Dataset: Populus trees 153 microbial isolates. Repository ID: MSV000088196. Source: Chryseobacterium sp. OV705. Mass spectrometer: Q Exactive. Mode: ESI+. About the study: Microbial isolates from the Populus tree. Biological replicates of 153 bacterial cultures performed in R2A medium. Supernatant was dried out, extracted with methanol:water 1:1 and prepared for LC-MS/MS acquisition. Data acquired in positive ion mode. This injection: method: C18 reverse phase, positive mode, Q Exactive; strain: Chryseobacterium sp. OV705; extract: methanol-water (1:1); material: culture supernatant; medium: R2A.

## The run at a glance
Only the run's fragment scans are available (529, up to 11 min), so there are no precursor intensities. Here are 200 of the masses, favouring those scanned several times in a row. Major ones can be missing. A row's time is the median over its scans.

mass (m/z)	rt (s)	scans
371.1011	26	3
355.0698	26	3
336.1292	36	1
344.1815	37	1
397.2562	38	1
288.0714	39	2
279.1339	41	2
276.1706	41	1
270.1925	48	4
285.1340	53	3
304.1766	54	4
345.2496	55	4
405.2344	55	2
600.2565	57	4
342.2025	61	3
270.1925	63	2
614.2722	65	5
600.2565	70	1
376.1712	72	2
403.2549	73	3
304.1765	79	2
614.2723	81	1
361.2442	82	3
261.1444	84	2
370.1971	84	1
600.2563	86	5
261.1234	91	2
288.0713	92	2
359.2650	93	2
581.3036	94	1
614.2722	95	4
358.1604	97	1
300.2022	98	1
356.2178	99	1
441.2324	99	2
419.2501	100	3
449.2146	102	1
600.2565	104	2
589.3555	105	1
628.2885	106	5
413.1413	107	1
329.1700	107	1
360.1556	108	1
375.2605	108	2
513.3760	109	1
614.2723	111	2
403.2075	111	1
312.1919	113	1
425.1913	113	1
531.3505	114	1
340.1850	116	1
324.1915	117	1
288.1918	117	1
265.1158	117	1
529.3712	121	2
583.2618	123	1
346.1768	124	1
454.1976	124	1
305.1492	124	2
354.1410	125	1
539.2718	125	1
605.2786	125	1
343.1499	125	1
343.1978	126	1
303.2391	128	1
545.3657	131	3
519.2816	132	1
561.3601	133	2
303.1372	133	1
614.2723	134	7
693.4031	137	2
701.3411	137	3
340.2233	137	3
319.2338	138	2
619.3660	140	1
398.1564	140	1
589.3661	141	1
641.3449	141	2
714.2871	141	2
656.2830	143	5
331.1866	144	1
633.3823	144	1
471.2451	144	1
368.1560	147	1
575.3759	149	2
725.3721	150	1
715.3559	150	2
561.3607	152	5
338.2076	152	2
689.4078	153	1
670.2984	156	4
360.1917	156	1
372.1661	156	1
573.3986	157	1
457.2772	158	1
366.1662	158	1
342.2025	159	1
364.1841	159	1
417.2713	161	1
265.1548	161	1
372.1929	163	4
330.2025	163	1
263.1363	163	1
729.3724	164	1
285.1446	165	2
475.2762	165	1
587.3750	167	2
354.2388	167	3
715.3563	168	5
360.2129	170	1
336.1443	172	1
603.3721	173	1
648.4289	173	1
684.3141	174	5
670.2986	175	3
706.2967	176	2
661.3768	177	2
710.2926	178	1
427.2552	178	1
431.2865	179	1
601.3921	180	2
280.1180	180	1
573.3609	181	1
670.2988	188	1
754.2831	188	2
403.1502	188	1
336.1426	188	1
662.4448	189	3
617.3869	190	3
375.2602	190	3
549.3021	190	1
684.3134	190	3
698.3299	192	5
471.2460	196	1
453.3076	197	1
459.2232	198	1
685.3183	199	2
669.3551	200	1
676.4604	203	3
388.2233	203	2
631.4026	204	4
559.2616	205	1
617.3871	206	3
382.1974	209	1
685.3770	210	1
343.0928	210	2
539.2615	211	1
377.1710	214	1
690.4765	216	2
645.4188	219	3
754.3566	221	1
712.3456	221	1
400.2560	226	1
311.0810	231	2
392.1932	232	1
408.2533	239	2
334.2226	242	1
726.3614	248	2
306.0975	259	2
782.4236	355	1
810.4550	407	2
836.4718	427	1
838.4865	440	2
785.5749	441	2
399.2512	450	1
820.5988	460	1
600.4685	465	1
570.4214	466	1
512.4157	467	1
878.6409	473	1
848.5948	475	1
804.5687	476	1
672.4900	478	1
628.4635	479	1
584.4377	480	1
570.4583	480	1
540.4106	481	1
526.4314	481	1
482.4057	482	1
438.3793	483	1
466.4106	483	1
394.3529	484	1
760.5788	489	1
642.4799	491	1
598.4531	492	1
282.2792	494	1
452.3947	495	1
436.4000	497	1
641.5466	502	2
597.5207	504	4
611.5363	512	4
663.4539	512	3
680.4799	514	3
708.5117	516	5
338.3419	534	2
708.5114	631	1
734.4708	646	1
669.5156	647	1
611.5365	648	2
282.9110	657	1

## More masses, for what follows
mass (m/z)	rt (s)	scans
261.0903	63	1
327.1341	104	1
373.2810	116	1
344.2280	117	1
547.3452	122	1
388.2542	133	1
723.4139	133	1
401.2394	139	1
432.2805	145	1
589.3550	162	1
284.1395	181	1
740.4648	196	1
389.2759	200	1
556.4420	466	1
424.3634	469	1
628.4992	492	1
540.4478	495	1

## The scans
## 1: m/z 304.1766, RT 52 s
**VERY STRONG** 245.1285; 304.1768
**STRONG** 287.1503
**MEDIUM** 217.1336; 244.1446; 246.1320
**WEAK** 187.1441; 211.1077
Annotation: Tentatively N=C(N)NCCCC1NC(=O)C(Cc2ccccc2)NC1=O or a related isomer (C15H21N5O2, [M+H]+). Likely class: Carboxylic acids and derivatives.
Assigned peaks: m/z 187.1441 C9H19N2O2+ (loss of C6H3N3); m/z 217.1336 C13H17N2O+ (loss of C2H5N3O); m/z 244.1446 C14H18N3O+ (loss of CH4N2O); m/z 245.1285 C14H17N2O2+ (loss of CH5N3); m/z 287.1503 C15H19N4O2+ (loss of NH3); m/z 304.1768 C15H22N5O2+ (precursor)

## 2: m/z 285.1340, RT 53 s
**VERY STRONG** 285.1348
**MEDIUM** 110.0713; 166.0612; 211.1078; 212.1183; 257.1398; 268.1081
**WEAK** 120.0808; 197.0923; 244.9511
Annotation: Tentatively CYCLO(-HIS-PHE), O=C1NC(Cc2cnc[nH]2)C(=O)NC1Cc1ccccc1 or a related isomer (C15H16N4O2, [M+H]+). Likely class: Carboxylic acids and derivatives.
Assigned peaks: m/z 110.0713 C5H8N3+ (loss of C10H9NO2); m/z 120.0808 C8H10N+ (loss of C7H7N3O2); m/z 166.0612 C7H8N3O2+ (loss of C8H9N); m/z 212.1183 C13H14N3+ (loss of C2H3NO2); m/z 257.1398 C14H17N4O+ (loss of CO); m/z 268.1081 C15H14N3O2+ (loss of NH3); m/z 285.1348 C15H17N4O2+ (precursor)

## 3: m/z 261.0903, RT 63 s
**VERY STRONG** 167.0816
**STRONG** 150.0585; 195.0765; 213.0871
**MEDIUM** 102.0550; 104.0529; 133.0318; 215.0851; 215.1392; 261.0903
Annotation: Level 3: C10H16N2O4S | [M+H]+ | PyroGlu-Met or isomer | CSCCC(NC(=O)C1CCC(=O)N1)C(=O)O. (Organic acids and derivatives / Carboxylic acids and derivatives).
Assigned peaks: m/z 102.0550 C4H8NO2+ (loss of C6H9NO2S); m/z 104.0529 C4H10NS+ (loss of C6H7NO4); m/z 133.0318 C5H9O2S+ (loss of C5H8N2O2); m/z 150.0585 C5H12NO2S+ (loss of C5H5NO2); m/z 167.0816 C8H11N2O2+ (loss of C2H6O2S); m/z 195.0765 C9H11N2O3+; m/z 213.0871 C9H13N2O4+ (loss of CH4S); m/z 215.0851 C9H15N2O2S+ (loss of CH2O2); m/z 261.0903 C10H17N2O4S+ (precursor)

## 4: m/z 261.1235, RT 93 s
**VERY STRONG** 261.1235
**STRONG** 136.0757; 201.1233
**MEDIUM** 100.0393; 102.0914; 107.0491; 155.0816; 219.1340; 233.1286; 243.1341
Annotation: cyclo(tyrosyl-prolyl), O=C1NC(Cc2ccc(O)cc2)C(=O)N2CCCC12 or a close isomer (C14H16N2O3, [M+H]+). Likely class: Carboxylic acids and derivatives.
Ranked candidates for C14H16N2O3 [M+H]+: cyclo(tyrosyl-prolyl), O=C1NC(Cc2ccc(O)cc2)C(=O)N2CCCC12 0.50; not listed 0.50
Assigned peaks: m/z 100.0393 C4H6NO2+ (loss of C10H11NO); m/z 102.0914 C5H12NO+ (loss of C9H5NO2); m/z 107.0491 C7H7O+ (loss of C7H10N2O2); m/z 136.0757 C8H10NO+ (loss of C6H7NO2); m/z 155.0816 C7H11N2O2+ (loss of C7H6O); m/z 233.1286 C13H17N2O2+ (loss of CO); m/z 261.1235 C14H17N2O3+ (precursor)

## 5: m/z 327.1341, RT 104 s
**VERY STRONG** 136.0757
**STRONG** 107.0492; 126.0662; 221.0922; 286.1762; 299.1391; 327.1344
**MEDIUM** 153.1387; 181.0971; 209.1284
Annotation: Tentatively O=C1NC(Cc2ccc(O)cc2)C(=O)NC1Cc1ccc(O)cc1 or a related isomer (C18H18N2O4, [M+H]+).
Assigned peaks: m/z 107.0492 C7H7O+; m/z 136.0757 C8H10NO+ (loss of C10H9NO3); m/z 181.0971 C9H13N2O2+ (loss of C9H6O2); m/z 221.0922 C11H13N2O3+ (loss of C7H6O); m/z 299.1391 C17H19N2O3+ (loss of CO); m/z 327.1344 C18H19N2O4+ (precursor)

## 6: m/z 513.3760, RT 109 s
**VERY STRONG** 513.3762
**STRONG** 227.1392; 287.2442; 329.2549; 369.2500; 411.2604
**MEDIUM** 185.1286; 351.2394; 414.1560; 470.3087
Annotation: Tentatively CC(=O)NCCCCCNC(=O)CCC(=O)NCCCCCNC(=O)CCC(=O)NCCCCCN (C25H48N6O5, [M+H]+).
Ranked candidates for C25H48N6O5 [M+H]+: CC(=O)NCCCCCNC(=O)CCC(=O)NCCCCCNC(=O)CCC(=O)NCCCCCN 0.57; not listed 0.43
Assigned peaks: m/z 185.1286 C9H17N2O2+; m/z 227.1392 C11H19N2O3+; m/z 287.2442 C14H31N4O2+; m/z 329.2549 C16H33N4O3+ (loss of C9H16N2O2); m/z 351.2394 C18H31N4O3+ (loss of C7H18N2O2); m/z 369.2500 C18H33N4O4+ (loss of C7H16N2O); m/z 411.2604 C20H35N4O5+ (loss of C5H14N2); m/z 513.3762 C25H49N6O5+ (precursor)

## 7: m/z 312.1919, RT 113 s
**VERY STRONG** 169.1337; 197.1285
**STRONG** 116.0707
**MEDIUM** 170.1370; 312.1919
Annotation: Tentatively Pro-Val-Pro, CC(C)C(NC(=O)C1CCCN1)C(=O)N1CCCC1C(=O)O or a related isomer (C15H25N3O4, [M+H]+).
Ranked candidates for C15H25N3O4 [M+H]+: Pro-Val-Pro, CC(C)C(NC(=O)C1CCCN1)C(=O)N1CCCC1C(=O)O 0.30; Val-pro-pro, CC(C)C(N)C(=O)N1CCCC1C(=O)N1CCCC1C(=O)O 0.11; not listed 0.59
Assigned peaks: m/z 116.0707 C5H10NO2+ (loss of C10H16N2O2); m/z 169.1337 C9H17N2O+ (loss of C6H9NO3); m/z 197.1285 C10H17N2O2+ (loss of C5H9NO2); m/z 312.1919 C15H26N3O4+ (precursor)

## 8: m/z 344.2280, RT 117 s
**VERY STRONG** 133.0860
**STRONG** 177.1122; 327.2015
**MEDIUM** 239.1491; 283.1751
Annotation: [M+NH4]+ of C14H30O8, probably heptaethylene glycol, OCCOCCOCCOCCOCCOCCOCCO. Likely class: Organooxygen compounds.
Ranked candidates for C14H30O8 [M+NH4]+: heptaethylene glycol, OCCOCCOCCOCCOCCOCCOCCO 0.80; not listed 0.20
Assigned peaks: m/z 133.0860 C6H13O3+ (piece *CCOCCOCCO); m/z 177.1122 C8H17O4+ (piece *CCOCCOCCOCCO); m/z 239.1491 C10H23O6+ (piece *OCCOCCOCCOCCOCCO); m/z 283.1751 C12H27O7+ (piece *OCCOCCOCCOCCOCCOCCO); m/z 327.2015 C14H31O8+ (loss of NH3)

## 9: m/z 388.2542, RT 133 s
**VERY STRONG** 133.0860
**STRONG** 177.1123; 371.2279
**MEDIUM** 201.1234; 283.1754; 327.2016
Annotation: C16H34O9, seen as [M+NH4]+; assigned to Octaethylene glycol, OCCOCCOCCOCCOCCOCCOCCOCCO. Likely class: Organooxygen compounds.
Ranked candidates for C16H34O9 [M+NH4]+: Octaethylene glycol, OCCOCCOCCOCCOCCOCCOCCOCCO 0.91; not listed 0.09
Assigned peaks: m/z 133.0860 C6H13O3+ (piece *CCOCCOCCO); m/z 177.1123 C8H17O4+ (piece *CCOCCOCCOCCO); m/z 283.1754 C12H27O7+ (piece *OCCOCCOCCOCCOCCOCCO); m/z 327.2016 C14H31O8+ (piece *OCCOCCOCCOCCOCCOCCOCCO); m/z 371.2279 C16H35O9+ (loss of NH3)

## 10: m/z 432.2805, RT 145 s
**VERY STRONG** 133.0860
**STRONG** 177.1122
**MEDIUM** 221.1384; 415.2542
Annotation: C18H38O10, seen as [M+NH4]+; assigned to Nonaethylene glycol, OCCOCCOCCOCCOCCOCCOCCOCCOCCO. Likely class: Organooxygen compounds.
Ranked candidates for C18H38O10 [M+NH4]+: Nonaethylene glycol, OCCOCCOCCOCCOCCOCCOCCOCCOCCO 0.91; not listed 0.09
Assigned peaks: m/z 133.0860 C6H13O3+ (piece *CCOCCOCCO); m/z 177.1122 C8H17O4+ (piece *CCOCCOCCOCCO); m/z 221.1384 C10H21O5+ (piece *CCOCCOCCOCCOCCO); m/z 415.2542 C18H39O10+ (loss of NH3)

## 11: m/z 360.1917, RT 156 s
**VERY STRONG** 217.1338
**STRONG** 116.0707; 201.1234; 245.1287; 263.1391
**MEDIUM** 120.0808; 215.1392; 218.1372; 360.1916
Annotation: Likely Pro-Phe-Pro, O=C(NC(Cc1ccccc1)C(=O)N1CCCC1C(=O)O)C1CCCN1 or a close isomer (C19H25N3O4, [M+H]+). Likely class: Polypeptides.
Assigned peaks: m/z 116.0707 C5H10NO2+; m/z 120.0808 C8H10N+; m/z 201.1234 C9H17N2O3+ (loss of C10H9NO); m/z 215.1392 C10H19N2O3+ (loss of C9H7NO); m/z 217.1338 C13H17N2O+ (loss of C6H9NO3); m/z 245.1287 C14H17N2O2+ (loss of C5H9NO2); m/z 263.1391 C14H19N2O3+ (loss of C5H7NO); m/z 360.1916 C19H26N3O4+ (precursor)

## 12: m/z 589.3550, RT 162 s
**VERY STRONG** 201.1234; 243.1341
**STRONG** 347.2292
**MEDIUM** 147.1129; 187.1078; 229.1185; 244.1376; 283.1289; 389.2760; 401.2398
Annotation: Tentatively CC(=O)N(O)CCCCCNC(=O)CCC(=O)N(O)CCCCCNC(=O)CCC(=O)N(O)CCCCCNC=O or a related isomer (C26H48N6O9, [M+H]+). Likely class: Fatty Acyls.
Ranked candidates for C26H48N6O9 [M+H]+: CC(=O)N(O)CCCCCNC(=O)CCC(=O)N(O)CCCCCNC(=O)CCC(=O)N(O)CCCCCNC=O 0.15; CC(=O)NCCCCN(O)C(=O)CCC(=O)NCCCCCN(O)C(=O)CCC(=O)NCCCCCN(O)C(C)=O (in silico) 0.04; CC(=O)N(O)CCCCCNC(=O)CCC(=O)N(O)CCCCCNC(=O)CCC(=O)NCCCCC(N)C(=O)O (in silico) 0.03; not listed 0.78
Assigned peaks: m/z 147.1129 C6H15N2O2+; m/z 187.1078 C8H15N2O3+; m/z 201.1234 C9H17N2O3+; m/z 229.1185 C10H17N2O4+; m/z 243.1341 C11H19N2O4+; m/z 283.1289 C13H19N2O5+; m/z 347.2292 C15H31N4O5+; m/z 389.2760 C18H37N4O5+; m/z 401.2398 C18H33N4O6+ (loss of C8H16N2O3)

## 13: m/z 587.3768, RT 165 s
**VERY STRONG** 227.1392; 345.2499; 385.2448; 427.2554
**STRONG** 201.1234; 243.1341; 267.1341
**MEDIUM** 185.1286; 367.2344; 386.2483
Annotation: Likely CC(=O)NCCCCCNC(=O)CCC(=O)NCCCCCN(O)C(=O)CCC(=O)NCCCCCN(O)C(C)=O or a close isomer (C27H50N6O8, [M+H]+). Likely class: Fatty Acyls.
Ranked candidates for C27H50N6O8 [M+H]+: CC(=O)NCCCCCNC(=O)CCC(=O)NCCCCCN(O)C(=O)CCC(=O)NCCCCCN(O)C(C)=O 0.15; CC(=O)NCCCCCNC(=O)CCC(=O)N(O)CCCCCNC(=O)CCC(=O)N(O)CCCCCNC(C)=O 0.07; not listed 0.78
Assigned peaks: m/z 185.1286 C9H17N2O2+; m/z 201.1234 C9H17N2O3+; m/z 227.1392 C11H19N2O3+; m/z 243.1341 C11H19N2O4+; m/z 267.1341 C13H19N2O4+; m/z 345.2499 C16H33N4O4+; m/z 385.2448 C18H33N4O5+; m/z 427.2554 C20H35N4O6+ (loss of C7H16N2O2)

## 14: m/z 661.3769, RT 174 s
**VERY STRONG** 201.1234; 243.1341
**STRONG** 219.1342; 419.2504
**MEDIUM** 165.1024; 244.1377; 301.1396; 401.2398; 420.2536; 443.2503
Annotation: Tentatively N-Succinyldesferrioxamine B, CC(=O)N(O)CCCCCNC(=O)CCC(=O)N(O)CCCCCNC(=O)CCC(=O)N(O)CCCCCNC(=O)CCC(=O)O (C29H52N6O11, [M+H]+). Likely class: Fatty Acyls.
Ranked candidates for C29H52N6O11 [M+H]+: N-Succinyldesferrioxamine B, CC(=O)N(O)CCCCCNC(=O)CCC(=O)N(O)CCCCCNC(=O)CCC(=O)N(O)CCCCCNC(=O)CCC(=O)O 0.52; not listed 0.48
Assigned peaks: m/z 165.1024 C9H13N2O+; m/z 201.1234 C9H17N2O3+; m/z 219.1342 C9H19N2O4+; m/z 243.1341 C11H19N2O4+; m/z 301.1396 C13H21N2O6+; m/z 419.2504 C18H35N4O7+

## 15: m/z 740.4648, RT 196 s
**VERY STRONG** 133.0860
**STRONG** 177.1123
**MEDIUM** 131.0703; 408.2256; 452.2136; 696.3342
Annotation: Likely HO-PEG16-OH, OCCOCCOCCOCCOCCOCCOCCOCCOCCOCCOCCOCCOCCOCCOCCOCCO or a close isomer (C32H66O17, [M+NH4]+). Likely class: Organooxygen compounds.
Ranked candidates for C32H66O17 [M+NH4]+: HO-PEG16-OH, OCCOCCOCCOCCOCCOCCOCCOCCOCCOCCOCCOCCOCCOCCOCCOCCO 0.47; CCOC(O)COCCOCCOCCOCCOCCOCCOCCOCCOCCOCCOCCOCCOCCOCCO 0.03; not listed 0.50
Assigned peaks: m/z 131.0703 C6H11O3+; m/z 133.0860 C6H13O3+; m/z 177.1123 C8H17O4+

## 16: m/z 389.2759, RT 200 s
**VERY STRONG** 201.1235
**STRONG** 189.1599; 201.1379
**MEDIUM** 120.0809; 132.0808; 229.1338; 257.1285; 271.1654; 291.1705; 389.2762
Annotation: Tentatively CCCC(=O)N(O)CCCCCNC(=O)CCC(=O)N(O)CCCCCN or a related isomer (C18H36N4O5, [M+H]+). Likely class: Fatty Acyls.
Ranked candidates for C18H36N4O5 [M+H]+: CCCC(=O)N(O)CCCCCNC(=O)CCC(=O)N(O)CCCCCN 0.45; not listed 0.55
Assigned peaks: m/z 120.0809 C8H10N+; m/z 132.0808 C9H10N+; m/z 189.1599 C9H21N2O2+; m/z 201.1235 C9H17N2O3+ (loss of C9H20N2O2); m/z 201.1379 C13H17N2+; m/z 271.1654 C13H23N2O4+ (loss of C5H14N2O); m/z 389.2762 C18H37N4O5+ (precursor)

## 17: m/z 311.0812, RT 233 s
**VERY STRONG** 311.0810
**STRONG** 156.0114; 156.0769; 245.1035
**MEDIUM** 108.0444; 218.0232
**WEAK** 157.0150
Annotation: Sulfadimethoxine, C12H14N4O4S, [M+H]+, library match (level 2). SMILES COc1cc(NS(=O)(=O)c2ccc(N)cc2)nc(OC)n1. Belongs to Benzenoids > Benzene and substituted derivatives.
Assigned peaks: m/z 108.0444 C6H6NO+; m/z 156.0114 C6H6NO2S+ (piece *S(=O)(=O)c1ccc(N)cc1); m/z 156.0769 C6H10N3O2+ (piece *Nc1cc(OC)nc(OC)n1); m/z 218.0232 C6H8N3O4S+ (piece *S(=O)(=O)Nc1cc(OC)nc(OC)n1); m/z 245.1035 C12H13N4O2+ (loss of H2O2S); m/z 311.0810 C12H15N4O4S+ (precursor)

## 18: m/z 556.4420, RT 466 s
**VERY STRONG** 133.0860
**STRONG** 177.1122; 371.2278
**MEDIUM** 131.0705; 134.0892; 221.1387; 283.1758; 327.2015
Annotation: Tentatively Octaethylene glycol monododecyl ether, CCCCCCCCCCCCOCCOCCOCCOCCOCCOCCOCCOCCO or a related isomer (C28H58O9, [M+NH4]+). Likely class: Organooxygen compounds.
Assigned peaks: m/z 131.0705 C6H11O3+; m/z 133.0860 C6H13O3+; m/z 177.1122 C8H17O4+; m/z 221.1387 C10H21O5+; m/z 283.1758 C12H27O7+; m/z 327.2015 C14H31O8+; m/z 371.2278 C16H35O9+ (loss of C12H27N)

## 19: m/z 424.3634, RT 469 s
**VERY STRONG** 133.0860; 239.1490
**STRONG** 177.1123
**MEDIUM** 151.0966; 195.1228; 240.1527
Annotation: Likely Laureth-5, CCCCCCCCCCCCOCCOCCOCCOCCOCCO or a close isomer (C22H46O6, [M+NH4]+).
Ranked candidates for C22H46O6 [M+NH4]+: Laureth-5, CCCCCCCCCCCCOCCOCCOCCOCCOCCO 0.44; CCCCCCCCCCC(C)OCCOCCOCCOCCOCCO 0.17; CCCCCCCCCC(CC)OCCOCCOCCOCCOCCO 0.04; CCCCCCCC(CCCC)OCCOCCOCCOCCOCCO 0.03; not listed 0.32
Assigned peaks: m/z 151.0966 C6H15O4+; m/z 195.1228 C8H19O5+; m/z 239.1490 C10H23O6+ (loss of C12H27N)

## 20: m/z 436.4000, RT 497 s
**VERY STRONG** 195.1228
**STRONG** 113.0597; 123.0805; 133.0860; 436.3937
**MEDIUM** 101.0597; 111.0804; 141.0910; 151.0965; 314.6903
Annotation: Tentatively 2-[2-[2-(2-hexadecoxyethoxy)ethoxy]ethoxy]ethanol, CCCCCCCCCCCCCCCCOCCOCCOCCOCCO or a related isomer (C24H50O5, [M+NH4]+). Likely class: Organooxygen compounds.
Assigned peaks: m/z 101.0597 C5H9O2+; m/z 111.0804 C7H11O+; m/z 113.0597 C6H9O2+; m/z 123.0805 C8H11O+; m/z 141.0910 C8H13O2+; m/z 151.0965 C6H15O4+; m/z 195.1228 C8H19O5+

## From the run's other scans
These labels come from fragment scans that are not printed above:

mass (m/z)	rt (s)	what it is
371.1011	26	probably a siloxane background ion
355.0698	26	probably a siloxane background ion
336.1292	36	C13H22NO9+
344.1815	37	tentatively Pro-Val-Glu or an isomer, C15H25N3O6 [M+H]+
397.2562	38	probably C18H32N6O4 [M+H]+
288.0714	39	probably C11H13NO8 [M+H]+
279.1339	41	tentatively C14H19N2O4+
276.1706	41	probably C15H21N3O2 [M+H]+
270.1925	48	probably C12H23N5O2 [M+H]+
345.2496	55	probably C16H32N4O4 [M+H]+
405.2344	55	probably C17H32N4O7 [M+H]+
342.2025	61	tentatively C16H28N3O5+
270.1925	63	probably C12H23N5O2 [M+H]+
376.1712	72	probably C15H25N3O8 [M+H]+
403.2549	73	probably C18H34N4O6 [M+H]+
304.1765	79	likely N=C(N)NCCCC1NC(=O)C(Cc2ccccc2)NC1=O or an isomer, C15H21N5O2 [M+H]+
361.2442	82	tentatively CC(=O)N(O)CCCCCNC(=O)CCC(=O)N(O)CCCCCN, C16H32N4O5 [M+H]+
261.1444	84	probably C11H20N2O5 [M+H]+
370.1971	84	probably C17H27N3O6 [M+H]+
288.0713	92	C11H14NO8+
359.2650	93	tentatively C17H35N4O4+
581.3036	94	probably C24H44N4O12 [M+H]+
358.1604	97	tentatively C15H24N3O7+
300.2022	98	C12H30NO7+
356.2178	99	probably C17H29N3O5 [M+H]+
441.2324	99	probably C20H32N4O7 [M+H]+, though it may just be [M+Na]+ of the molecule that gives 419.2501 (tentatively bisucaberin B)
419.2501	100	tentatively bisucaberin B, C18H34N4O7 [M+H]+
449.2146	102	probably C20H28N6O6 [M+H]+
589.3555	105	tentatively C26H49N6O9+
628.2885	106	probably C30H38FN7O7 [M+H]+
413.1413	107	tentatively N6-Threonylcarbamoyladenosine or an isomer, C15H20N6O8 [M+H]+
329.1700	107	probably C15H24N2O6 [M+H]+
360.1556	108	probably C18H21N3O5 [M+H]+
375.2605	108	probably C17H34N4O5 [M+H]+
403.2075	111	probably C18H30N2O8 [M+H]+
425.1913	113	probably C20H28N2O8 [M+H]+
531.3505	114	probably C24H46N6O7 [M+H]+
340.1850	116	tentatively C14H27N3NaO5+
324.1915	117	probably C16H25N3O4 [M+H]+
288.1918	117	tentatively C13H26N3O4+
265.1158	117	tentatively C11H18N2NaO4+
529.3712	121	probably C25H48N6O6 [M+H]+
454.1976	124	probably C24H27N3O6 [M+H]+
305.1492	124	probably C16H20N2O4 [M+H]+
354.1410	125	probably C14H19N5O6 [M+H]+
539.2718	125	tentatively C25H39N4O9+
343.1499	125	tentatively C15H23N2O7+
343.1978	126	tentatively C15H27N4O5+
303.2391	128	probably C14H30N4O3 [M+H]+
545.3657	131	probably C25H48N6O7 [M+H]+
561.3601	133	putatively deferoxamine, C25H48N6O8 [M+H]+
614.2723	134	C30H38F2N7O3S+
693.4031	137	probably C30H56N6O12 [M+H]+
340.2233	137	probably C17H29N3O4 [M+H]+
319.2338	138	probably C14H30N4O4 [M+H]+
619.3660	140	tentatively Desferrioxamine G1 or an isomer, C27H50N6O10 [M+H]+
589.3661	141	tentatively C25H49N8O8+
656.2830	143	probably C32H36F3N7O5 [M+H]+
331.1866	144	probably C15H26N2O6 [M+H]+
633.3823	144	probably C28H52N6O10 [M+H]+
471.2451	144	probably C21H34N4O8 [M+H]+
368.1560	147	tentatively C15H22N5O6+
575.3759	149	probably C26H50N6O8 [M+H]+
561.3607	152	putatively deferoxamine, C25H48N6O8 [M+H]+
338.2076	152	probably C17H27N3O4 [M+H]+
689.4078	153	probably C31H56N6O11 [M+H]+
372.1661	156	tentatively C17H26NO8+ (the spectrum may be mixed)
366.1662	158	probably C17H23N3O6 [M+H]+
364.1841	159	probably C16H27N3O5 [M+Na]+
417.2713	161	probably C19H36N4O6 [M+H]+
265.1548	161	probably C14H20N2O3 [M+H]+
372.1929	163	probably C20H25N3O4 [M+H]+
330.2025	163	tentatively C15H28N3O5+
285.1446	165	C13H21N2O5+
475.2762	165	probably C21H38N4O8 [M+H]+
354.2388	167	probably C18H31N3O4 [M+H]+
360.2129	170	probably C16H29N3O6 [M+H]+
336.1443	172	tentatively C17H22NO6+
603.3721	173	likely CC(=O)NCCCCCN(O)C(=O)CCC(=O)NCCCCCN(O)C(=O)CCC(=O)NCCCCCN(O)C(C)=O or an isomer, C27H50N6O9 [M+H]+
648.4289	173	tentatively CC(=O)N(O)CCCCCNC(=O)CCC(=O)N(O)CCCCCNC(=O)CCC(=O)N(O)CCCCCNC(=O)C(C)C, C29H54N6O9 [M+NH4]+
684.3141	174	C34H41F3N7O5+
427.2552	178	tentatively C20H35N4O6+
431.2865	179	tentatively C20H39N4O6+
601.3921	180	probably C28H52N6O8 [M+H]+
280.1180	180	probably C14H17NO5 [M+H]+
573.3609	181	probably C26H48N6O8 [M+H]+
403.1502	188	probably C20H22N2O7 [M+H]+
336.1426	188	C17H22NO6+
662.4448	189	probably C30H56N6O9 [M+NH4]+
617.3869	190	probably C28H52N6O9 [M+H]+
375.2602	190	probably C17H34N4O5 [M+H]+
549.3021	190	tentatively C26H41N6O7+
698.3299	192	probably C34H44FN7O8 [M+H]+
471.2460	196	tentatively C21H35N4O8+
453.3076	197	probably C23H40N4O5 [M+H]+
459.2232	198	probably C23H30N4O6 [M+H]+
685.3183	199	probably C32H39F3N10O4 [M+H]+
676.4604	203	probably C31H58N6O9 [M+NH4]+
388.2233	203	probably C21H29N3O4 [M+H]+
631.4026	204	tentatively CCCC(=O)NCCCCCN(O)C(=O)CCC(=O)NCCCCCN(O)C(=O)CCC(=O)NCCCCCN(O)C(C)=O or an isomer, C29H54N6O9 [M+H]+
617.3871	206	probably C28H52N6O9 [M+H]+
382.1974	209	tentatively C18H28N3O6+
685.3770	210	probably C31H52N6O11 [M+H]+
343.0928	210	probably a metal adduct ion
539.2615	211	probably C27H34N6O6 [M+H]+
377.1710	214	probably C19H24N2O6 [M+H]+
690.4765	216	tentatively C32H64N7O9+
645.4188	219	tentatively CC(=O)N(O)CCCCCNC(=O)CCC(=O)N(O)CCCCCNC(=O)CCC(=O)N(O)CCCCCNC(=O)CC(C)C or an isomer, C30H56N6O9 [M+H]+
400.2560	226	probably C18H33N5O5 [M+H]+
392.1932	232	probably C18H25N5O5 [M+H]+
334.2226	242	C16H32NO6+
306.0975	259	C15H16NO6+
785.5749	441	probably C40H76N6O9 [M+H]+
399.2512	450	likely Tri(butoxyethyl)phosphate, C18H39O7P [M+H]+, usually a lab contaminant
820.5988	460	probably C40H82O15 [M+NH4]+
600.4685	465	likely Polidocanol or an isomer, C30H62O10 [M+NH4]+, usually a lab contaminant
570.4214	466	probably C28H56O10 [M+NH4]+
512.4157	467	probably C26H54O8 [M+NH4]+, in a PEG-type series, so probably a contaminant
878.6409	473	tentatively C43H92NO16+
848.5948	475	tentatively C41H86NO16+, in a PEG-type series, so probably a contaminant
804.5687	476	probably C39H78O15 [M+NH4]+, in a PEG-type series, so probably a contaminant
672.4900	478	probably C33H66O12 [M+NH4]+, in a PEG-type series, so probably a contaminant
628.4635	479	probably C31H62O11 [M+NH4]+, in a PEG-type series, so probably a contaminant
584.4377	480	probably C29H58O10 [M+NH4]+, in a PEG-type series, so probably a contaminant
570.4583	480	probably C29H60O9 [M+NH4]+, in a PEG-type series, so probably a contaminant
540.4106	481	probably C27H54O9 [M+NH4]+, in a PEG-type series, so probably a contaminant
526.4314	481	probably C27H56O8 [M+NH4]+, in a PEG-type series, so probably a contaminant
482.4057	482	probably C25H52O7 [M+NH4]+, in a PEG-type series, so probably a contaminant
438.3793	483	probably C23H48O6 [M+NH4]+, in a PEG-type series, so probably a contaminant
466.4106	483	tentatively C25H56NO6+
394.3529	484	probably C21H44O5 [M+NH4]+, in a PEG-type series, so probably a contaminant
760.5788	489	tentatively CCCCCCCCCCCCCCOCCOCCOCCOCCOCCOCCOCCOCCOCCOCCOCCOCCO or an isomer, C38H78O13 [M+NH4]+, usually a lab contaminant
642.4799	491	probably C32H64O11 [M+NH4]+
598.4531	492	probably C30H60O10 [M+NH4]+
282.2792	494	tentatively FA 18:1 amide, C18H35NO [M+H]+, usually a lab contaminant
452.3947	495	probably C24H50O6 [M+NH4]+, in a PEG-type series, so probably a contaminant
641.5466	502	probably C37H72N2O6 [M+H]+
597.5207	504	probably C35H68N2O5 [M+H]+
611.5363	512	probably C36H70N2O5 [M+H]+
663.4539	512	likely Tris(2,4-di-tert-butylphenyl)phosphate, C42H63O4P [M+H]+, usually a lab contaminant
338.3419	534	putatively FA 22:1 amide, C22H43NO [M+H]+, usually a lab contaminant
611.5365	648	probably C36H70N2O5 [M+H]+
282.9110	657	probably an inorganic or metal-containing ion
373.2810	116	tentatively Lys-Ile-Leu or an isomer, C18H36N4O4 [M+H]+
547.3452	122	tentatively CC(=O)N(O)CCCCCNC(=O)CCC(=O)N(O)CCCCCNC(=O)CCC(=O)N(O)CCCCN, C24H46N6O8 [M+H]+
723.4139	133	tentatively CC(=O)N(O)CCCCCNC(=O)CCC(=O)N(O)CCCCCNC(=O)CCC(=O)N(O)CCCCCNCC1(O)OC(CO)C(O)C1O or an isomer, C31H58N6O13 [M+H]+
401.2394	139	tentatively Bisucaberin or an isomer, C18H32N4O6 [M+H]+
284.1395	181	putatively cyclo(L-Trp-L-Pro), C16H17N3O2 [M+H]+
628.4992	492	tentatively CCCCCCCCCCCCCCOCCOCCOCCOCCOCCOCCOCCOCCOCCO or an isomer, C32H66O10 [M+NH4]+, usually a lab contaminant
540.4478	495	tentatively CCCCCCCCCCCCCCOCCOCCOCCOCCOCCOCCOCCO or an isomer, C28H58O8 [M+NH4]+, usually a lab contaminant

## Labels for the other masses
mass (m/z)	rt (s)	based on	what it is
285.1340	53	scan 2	tentatively CYCLO(-HIS-PHE) or an isomer, C15H16N4O2 [M+H]+
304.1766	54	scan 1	tentatively N=C(N)NCCCC1NC(=O)C(Cc2ccccc2)NC1=O or an isomer, C15H21N5O2 [M+H]+
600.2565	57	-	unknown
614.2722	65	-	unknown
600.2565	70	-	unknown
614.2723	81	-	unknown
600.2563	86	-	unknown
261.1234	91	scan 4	cyclo(tyrosyl-prolyl) or an isomer, C14H16N2O3 [M+H]+
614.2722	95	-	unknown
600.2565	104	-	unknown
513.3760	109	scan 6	tentatively CC(=O)NCCCCCNC(=O)CCC(=O)NCCCCCNC(=O)CCC(=O)NCCCCCN, C25H48N6O5 [M+H]+, usually a lab contaminant
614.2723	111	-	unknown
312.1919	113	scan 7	tentatively Pro-Val-Pro or an isomer, C15H25N3O4 [M+H]+
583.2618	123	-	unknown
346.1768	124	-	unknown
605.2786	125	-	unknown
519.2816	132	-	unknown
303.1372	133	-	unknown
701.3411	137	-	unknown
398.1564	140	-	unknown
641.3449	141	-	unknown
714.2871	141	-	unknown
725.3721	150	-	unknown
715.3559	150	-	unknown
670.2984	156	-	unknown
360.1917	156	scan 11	likely Pro-Phe-Pro or an isomer, C19H25N3O4 [M+H]+
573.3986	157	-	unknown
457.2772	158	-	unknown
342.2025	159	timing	probably [M+H]+ of the molecule that gives 364.1841 (C16H27N3O5)
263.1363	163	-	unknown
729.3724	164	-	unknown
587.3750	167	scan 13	likely CC(=O)NCCCCCNC(=O)CCC(=O)NCCCCCN(O)C(=O)CCC(=O)NCCCCCN(O)C(C)=O or an isomer, C27H50N6O8 [M+H]+
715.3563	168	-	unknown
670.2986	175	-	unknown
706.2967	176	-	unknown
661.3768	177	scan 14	tentatively N-Succinyldesferrioxamine B, C29H52N6O11 [M+H]+
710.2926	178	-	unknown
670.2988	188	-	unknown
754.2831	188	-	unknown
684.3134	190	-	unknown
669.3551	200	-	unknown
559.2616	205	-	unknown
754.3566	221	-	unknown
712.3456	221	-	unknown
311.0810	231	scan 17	putatively Sulfadimethoxine, C12H14N4O4S [M+H]+, often an added standard
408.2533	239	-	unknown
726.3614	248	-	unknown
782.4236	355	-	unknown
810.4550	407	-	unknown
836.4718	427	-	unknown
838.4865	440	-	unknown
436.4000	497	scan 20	tentatively 2-[2-[2-(2-hexadecoxyethoxy)ethoxy]ethoxy]ethanol or an isomer, C24H50O5 [M+NH4]+, usually a lab contaminant
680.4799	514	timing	probably [M+NH4]+ of the molecule that gives 663.4539 (likely Tris(2,4-di-tert-butylphenyl)phosphate), usually a lab contaminant
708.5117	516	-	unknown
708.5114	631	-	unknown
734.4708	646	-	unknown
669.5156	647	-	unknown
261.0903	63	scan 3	tentatively PyroGlu-Met or an isomer, C10H16N2O4S [M+H]+
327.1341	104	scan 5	tentatively O=C1NC(Cc2ccc(O)cc2)C(=O)NC1Cc1ccc(O)cc1 or an isomer, C18H18N2O4 [M+H]+
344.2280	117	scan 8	likely heptaethylene glycol, C14H30O8 [M+NH4]+, usually a lab contaminant
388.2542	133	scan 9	Octaethylene glycol, C16H34O9 [M+NH4]+, usually a lab contaminant
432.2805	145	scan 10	Nonaethylene glycol, C18H38O10 [M+NH4]+, usually a lab contaminant
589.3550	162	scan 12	tentatively CC(=O)N(O)CCCCCNC(=O)CCC(=O)N(O)CCCCCNC(=O)CCC(=O)N(O)CCCCCNC=O or an isomer, C26H48N6O9 [M+H]+
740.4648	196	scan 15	likely HO-PEG16-OH or an isomer, C32H66O17 [M+NH4]+, usually a lab contaminant
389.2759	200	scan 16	tentatively CCCC(=O)N(O)CCCCCNC(=O)CCC(=O)N(O)CCCCCN or an isomer, C18H36N4O5 [M+H]+
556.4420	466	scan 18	tentatively Octaethylene glycol monododecyl ether or an isomer, C28H58O9 [M+NH4]+, usually a lab contaminant
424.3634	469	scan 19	likely Laureth-5 or an isomer, C22H46O6 [M+NH4]+, usually a lab contaminant

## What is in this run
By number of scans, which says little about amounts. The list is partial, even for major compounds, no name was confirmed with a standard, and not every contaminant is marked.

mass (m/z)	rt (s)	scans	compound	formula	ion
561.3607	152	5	putatively deferoxamine	C25H48N6O8	[M+H]+
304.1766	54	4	tentatively N=C(N)NCCCC1NC(=O)C(Cc2ccccc2)NC1=O or an isomer	C15H21N5O2	[M+H]+
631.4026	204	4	tentatively CCCC(=O)NCCCCCN(O)C(=O)CCC(=O)NCCCCCN(O)C(=O)CCC(=O)NCCCCCN(O)C(C)=O or an isomer	C29H54N6O9	[M+H]+
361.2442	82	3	tentatively CC(=O)N(O)CCCCCNC(=O)CCC(=O)N(O)CCCCCN	C16H32N4O5	[M+H]+
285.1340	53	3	tentatively CYCLO(-HIS-PHE) or an isomer	C15H16N4O2	[M+H]+
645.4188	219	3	tentatively CC(=O)N(O)CCCCCNC(=O)CCC(=O)N(O)CCCCCNC(=O)CCC(=O)N(O)CCCCCNC(=O)CC(C)C or an isomer	C30H56N6O9	[M+H]+
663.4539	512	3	likely Tris(2,4-di-tert-butylphenyl)phosphate, usually a lab contaminant	C42H63O4P	[M+H]+
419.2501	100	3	tentatively bisucaberin B	C18H34N4O7	[M+H]+
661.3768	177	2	tentatively N-Succinyldesferrioxamine B	C29H52N6O11	[M+H]+
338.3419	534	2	putatively FA 22:1 amide, usually a lab contaminant	C22H43NO	[M+H]+
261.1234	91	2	cyclo(tyrosyl-prolyl) or an isomer	C14H16N2O3	[M+H]+
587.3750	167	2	likely CC(=O)NCCCCCNC(=O)CCC(=O)NCCCCCN(O)C(=O)CCC(=O)NCCCCCN(O)C(C)=O or an isomer	C27H50N6O8	[M+H]+
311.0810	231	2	putatively Sulfadimethoxine, often an added standard	C12H14N4O4S	[M+H]+
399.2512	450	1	likely Tri(butoxyethyl)phosphate, usually a lab contaminant	C18H39O7P	[M+H]+
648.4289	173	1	tentatively CC(=O)N(O)CCCCCNC(=O)CCC(=O)N(O)CCCCCNC(=O)CCC(=O)N(O)CCCCCNC(=O)C(C)C	C29H54N6O9	[M+NH4]+
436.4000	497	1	tentatively 2-[2-[2-(2-hexadecoxyethoxy)ethoxy]ethoxy]ethanol or an isomer, usually a lab contaminant	C24H50O5	[M+NH4]+
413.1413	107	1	tentatively N6-Threonylcarbamoyladenosine or an isomer	C15H20N6O8	[M+H]+
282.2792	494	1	tentatively FA 18:1 amide, usually a lab contaminant	C18H35NO	[M+H]+
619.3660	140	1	tentatively Desferrioxamine G1 or an isomer	C27H50N6O10	[M+H]+
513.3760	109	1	tentatively CC(=O)NCCCCCNC(=O)CCC(=O)NCCCCCNC(=O)CCC(=O)NCCCCCN, usually a lab contaminant	C25H48N6O5	[M+H]+
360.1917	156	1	likely Pro-Phe-Pro or an isomer	C19H25N3O4	[M+H]+
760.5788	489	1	tentatively CCCCCCCCCCCCCCOCCOCCOCCOCCOCCOCCOCCOCCOCCOCCOCCOCCO or an isomer, usually a lab contaminant	C38H78O13	[M+NH4]+
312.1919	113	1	tentatively Pro-Val-Pro or an isomer	C15H25N3O4	[M+H]+
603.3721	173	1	likely CC(=O)NCCCCCN(O)C(=O)CCC(=O)NCCCCCN(O)C(=O)CCC(=O)NCCCCCN(O)C(C)=O or an isomer	C27H50N6O9	[M+H]+
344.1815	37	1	tentatively Pro-Val-Glu or an isomer	C15H25N3O6	[M+H]+
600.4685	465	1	likely Polidocanol or an isomer, usually a lab contaminant	C30H62O10	[M+NH4]+
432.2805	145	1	Nonaethylene glycol, usually a lab contaminant	C18H38O10	[M+NH4]+
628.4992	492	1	tentatively CCCCCCCCCCCCCCOCCOCCOCCOCCOCCOCCOCCOCCOCCO or an isomer, usually a lab contaminant	C32H66O10	[M+NH4]+
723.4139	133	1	tentatively CC(=O)N(O)CCCCCNC(=O)CCC(=O)N(O)CCCCCNC(=O)CCC(=O)N(O)CCCCCNCC1(O)OC(CO)C(O)C1O or an isomer	C31H58N6O13	[M+H]+
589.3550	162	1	tentatively CC(=O)N(O)CCCCCNC(=O)CCC(=O)N(O)CCCCCNC(=O)CCC(=O)N(O)CCCCCNC=O or an isomer	C26H48N6O9	[M+H]+
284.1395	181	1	putatively cyclo(L-Trp-L-Pro)	C16H17N3O2	[M+H]+
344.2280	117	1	likely heptaethylene glycol, usually a lab contaminant	C14H30O8	[M+NH4]+
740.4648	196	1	likely HO-PEG16-OH or an isomer, usually a lab contaminant	C32H66O17	[M+NH4]+
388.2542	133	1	Octaethylene glycol, usually a lab contaminant	C16H34O9	[M+NH4]+
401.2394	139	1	tentatively Bisucaberin or an isomer	C18H32N4O6	[M+H]+
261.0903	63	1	tentatively PyroGlu-Met or an isomer	C10H16N2O4S	[M+H]+
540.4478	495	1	tentatively CCCCCCCCCCCCCCOCCOCCOCCOCCOCCOCCOCCO or an isomer, usually a lab contaminant	C28H58O8	[M+NH4]+
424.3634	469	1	likely Laureth-5 or an isomer, usually a lab contaminant	C22H46O6	[M+NH4]+
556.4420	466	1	tentatively Octaethylene glycol monododecyl ether or an isomer, usually a lab contaminant	C28H58O9	[M+NH4]+
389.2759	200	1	tentatively CCCC(=O)N(O)CCCCCNC(=O)CCC(=O)N(O)CCCCCN or an isomer	C18H36N4O5	[M+H]+
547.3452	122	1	tentatively CC(=O)N(O)CCCCCNC(=O)CCC(=O)N(O)CCCCCNC(=O)CCC(=O)N(O)CCCCN	C24H46N6O8	[M+H]+
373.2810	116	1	tentatively Lys-Ile-Leu or an isomer	C18H36N4O4	[M+H]+
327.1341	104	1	tentatively O=C1NC(Cc2ccc(O)cc2)C(=O)NC1Cc1ccc(O)cc1 or an isomer	C18H18N2O4	[M+H]+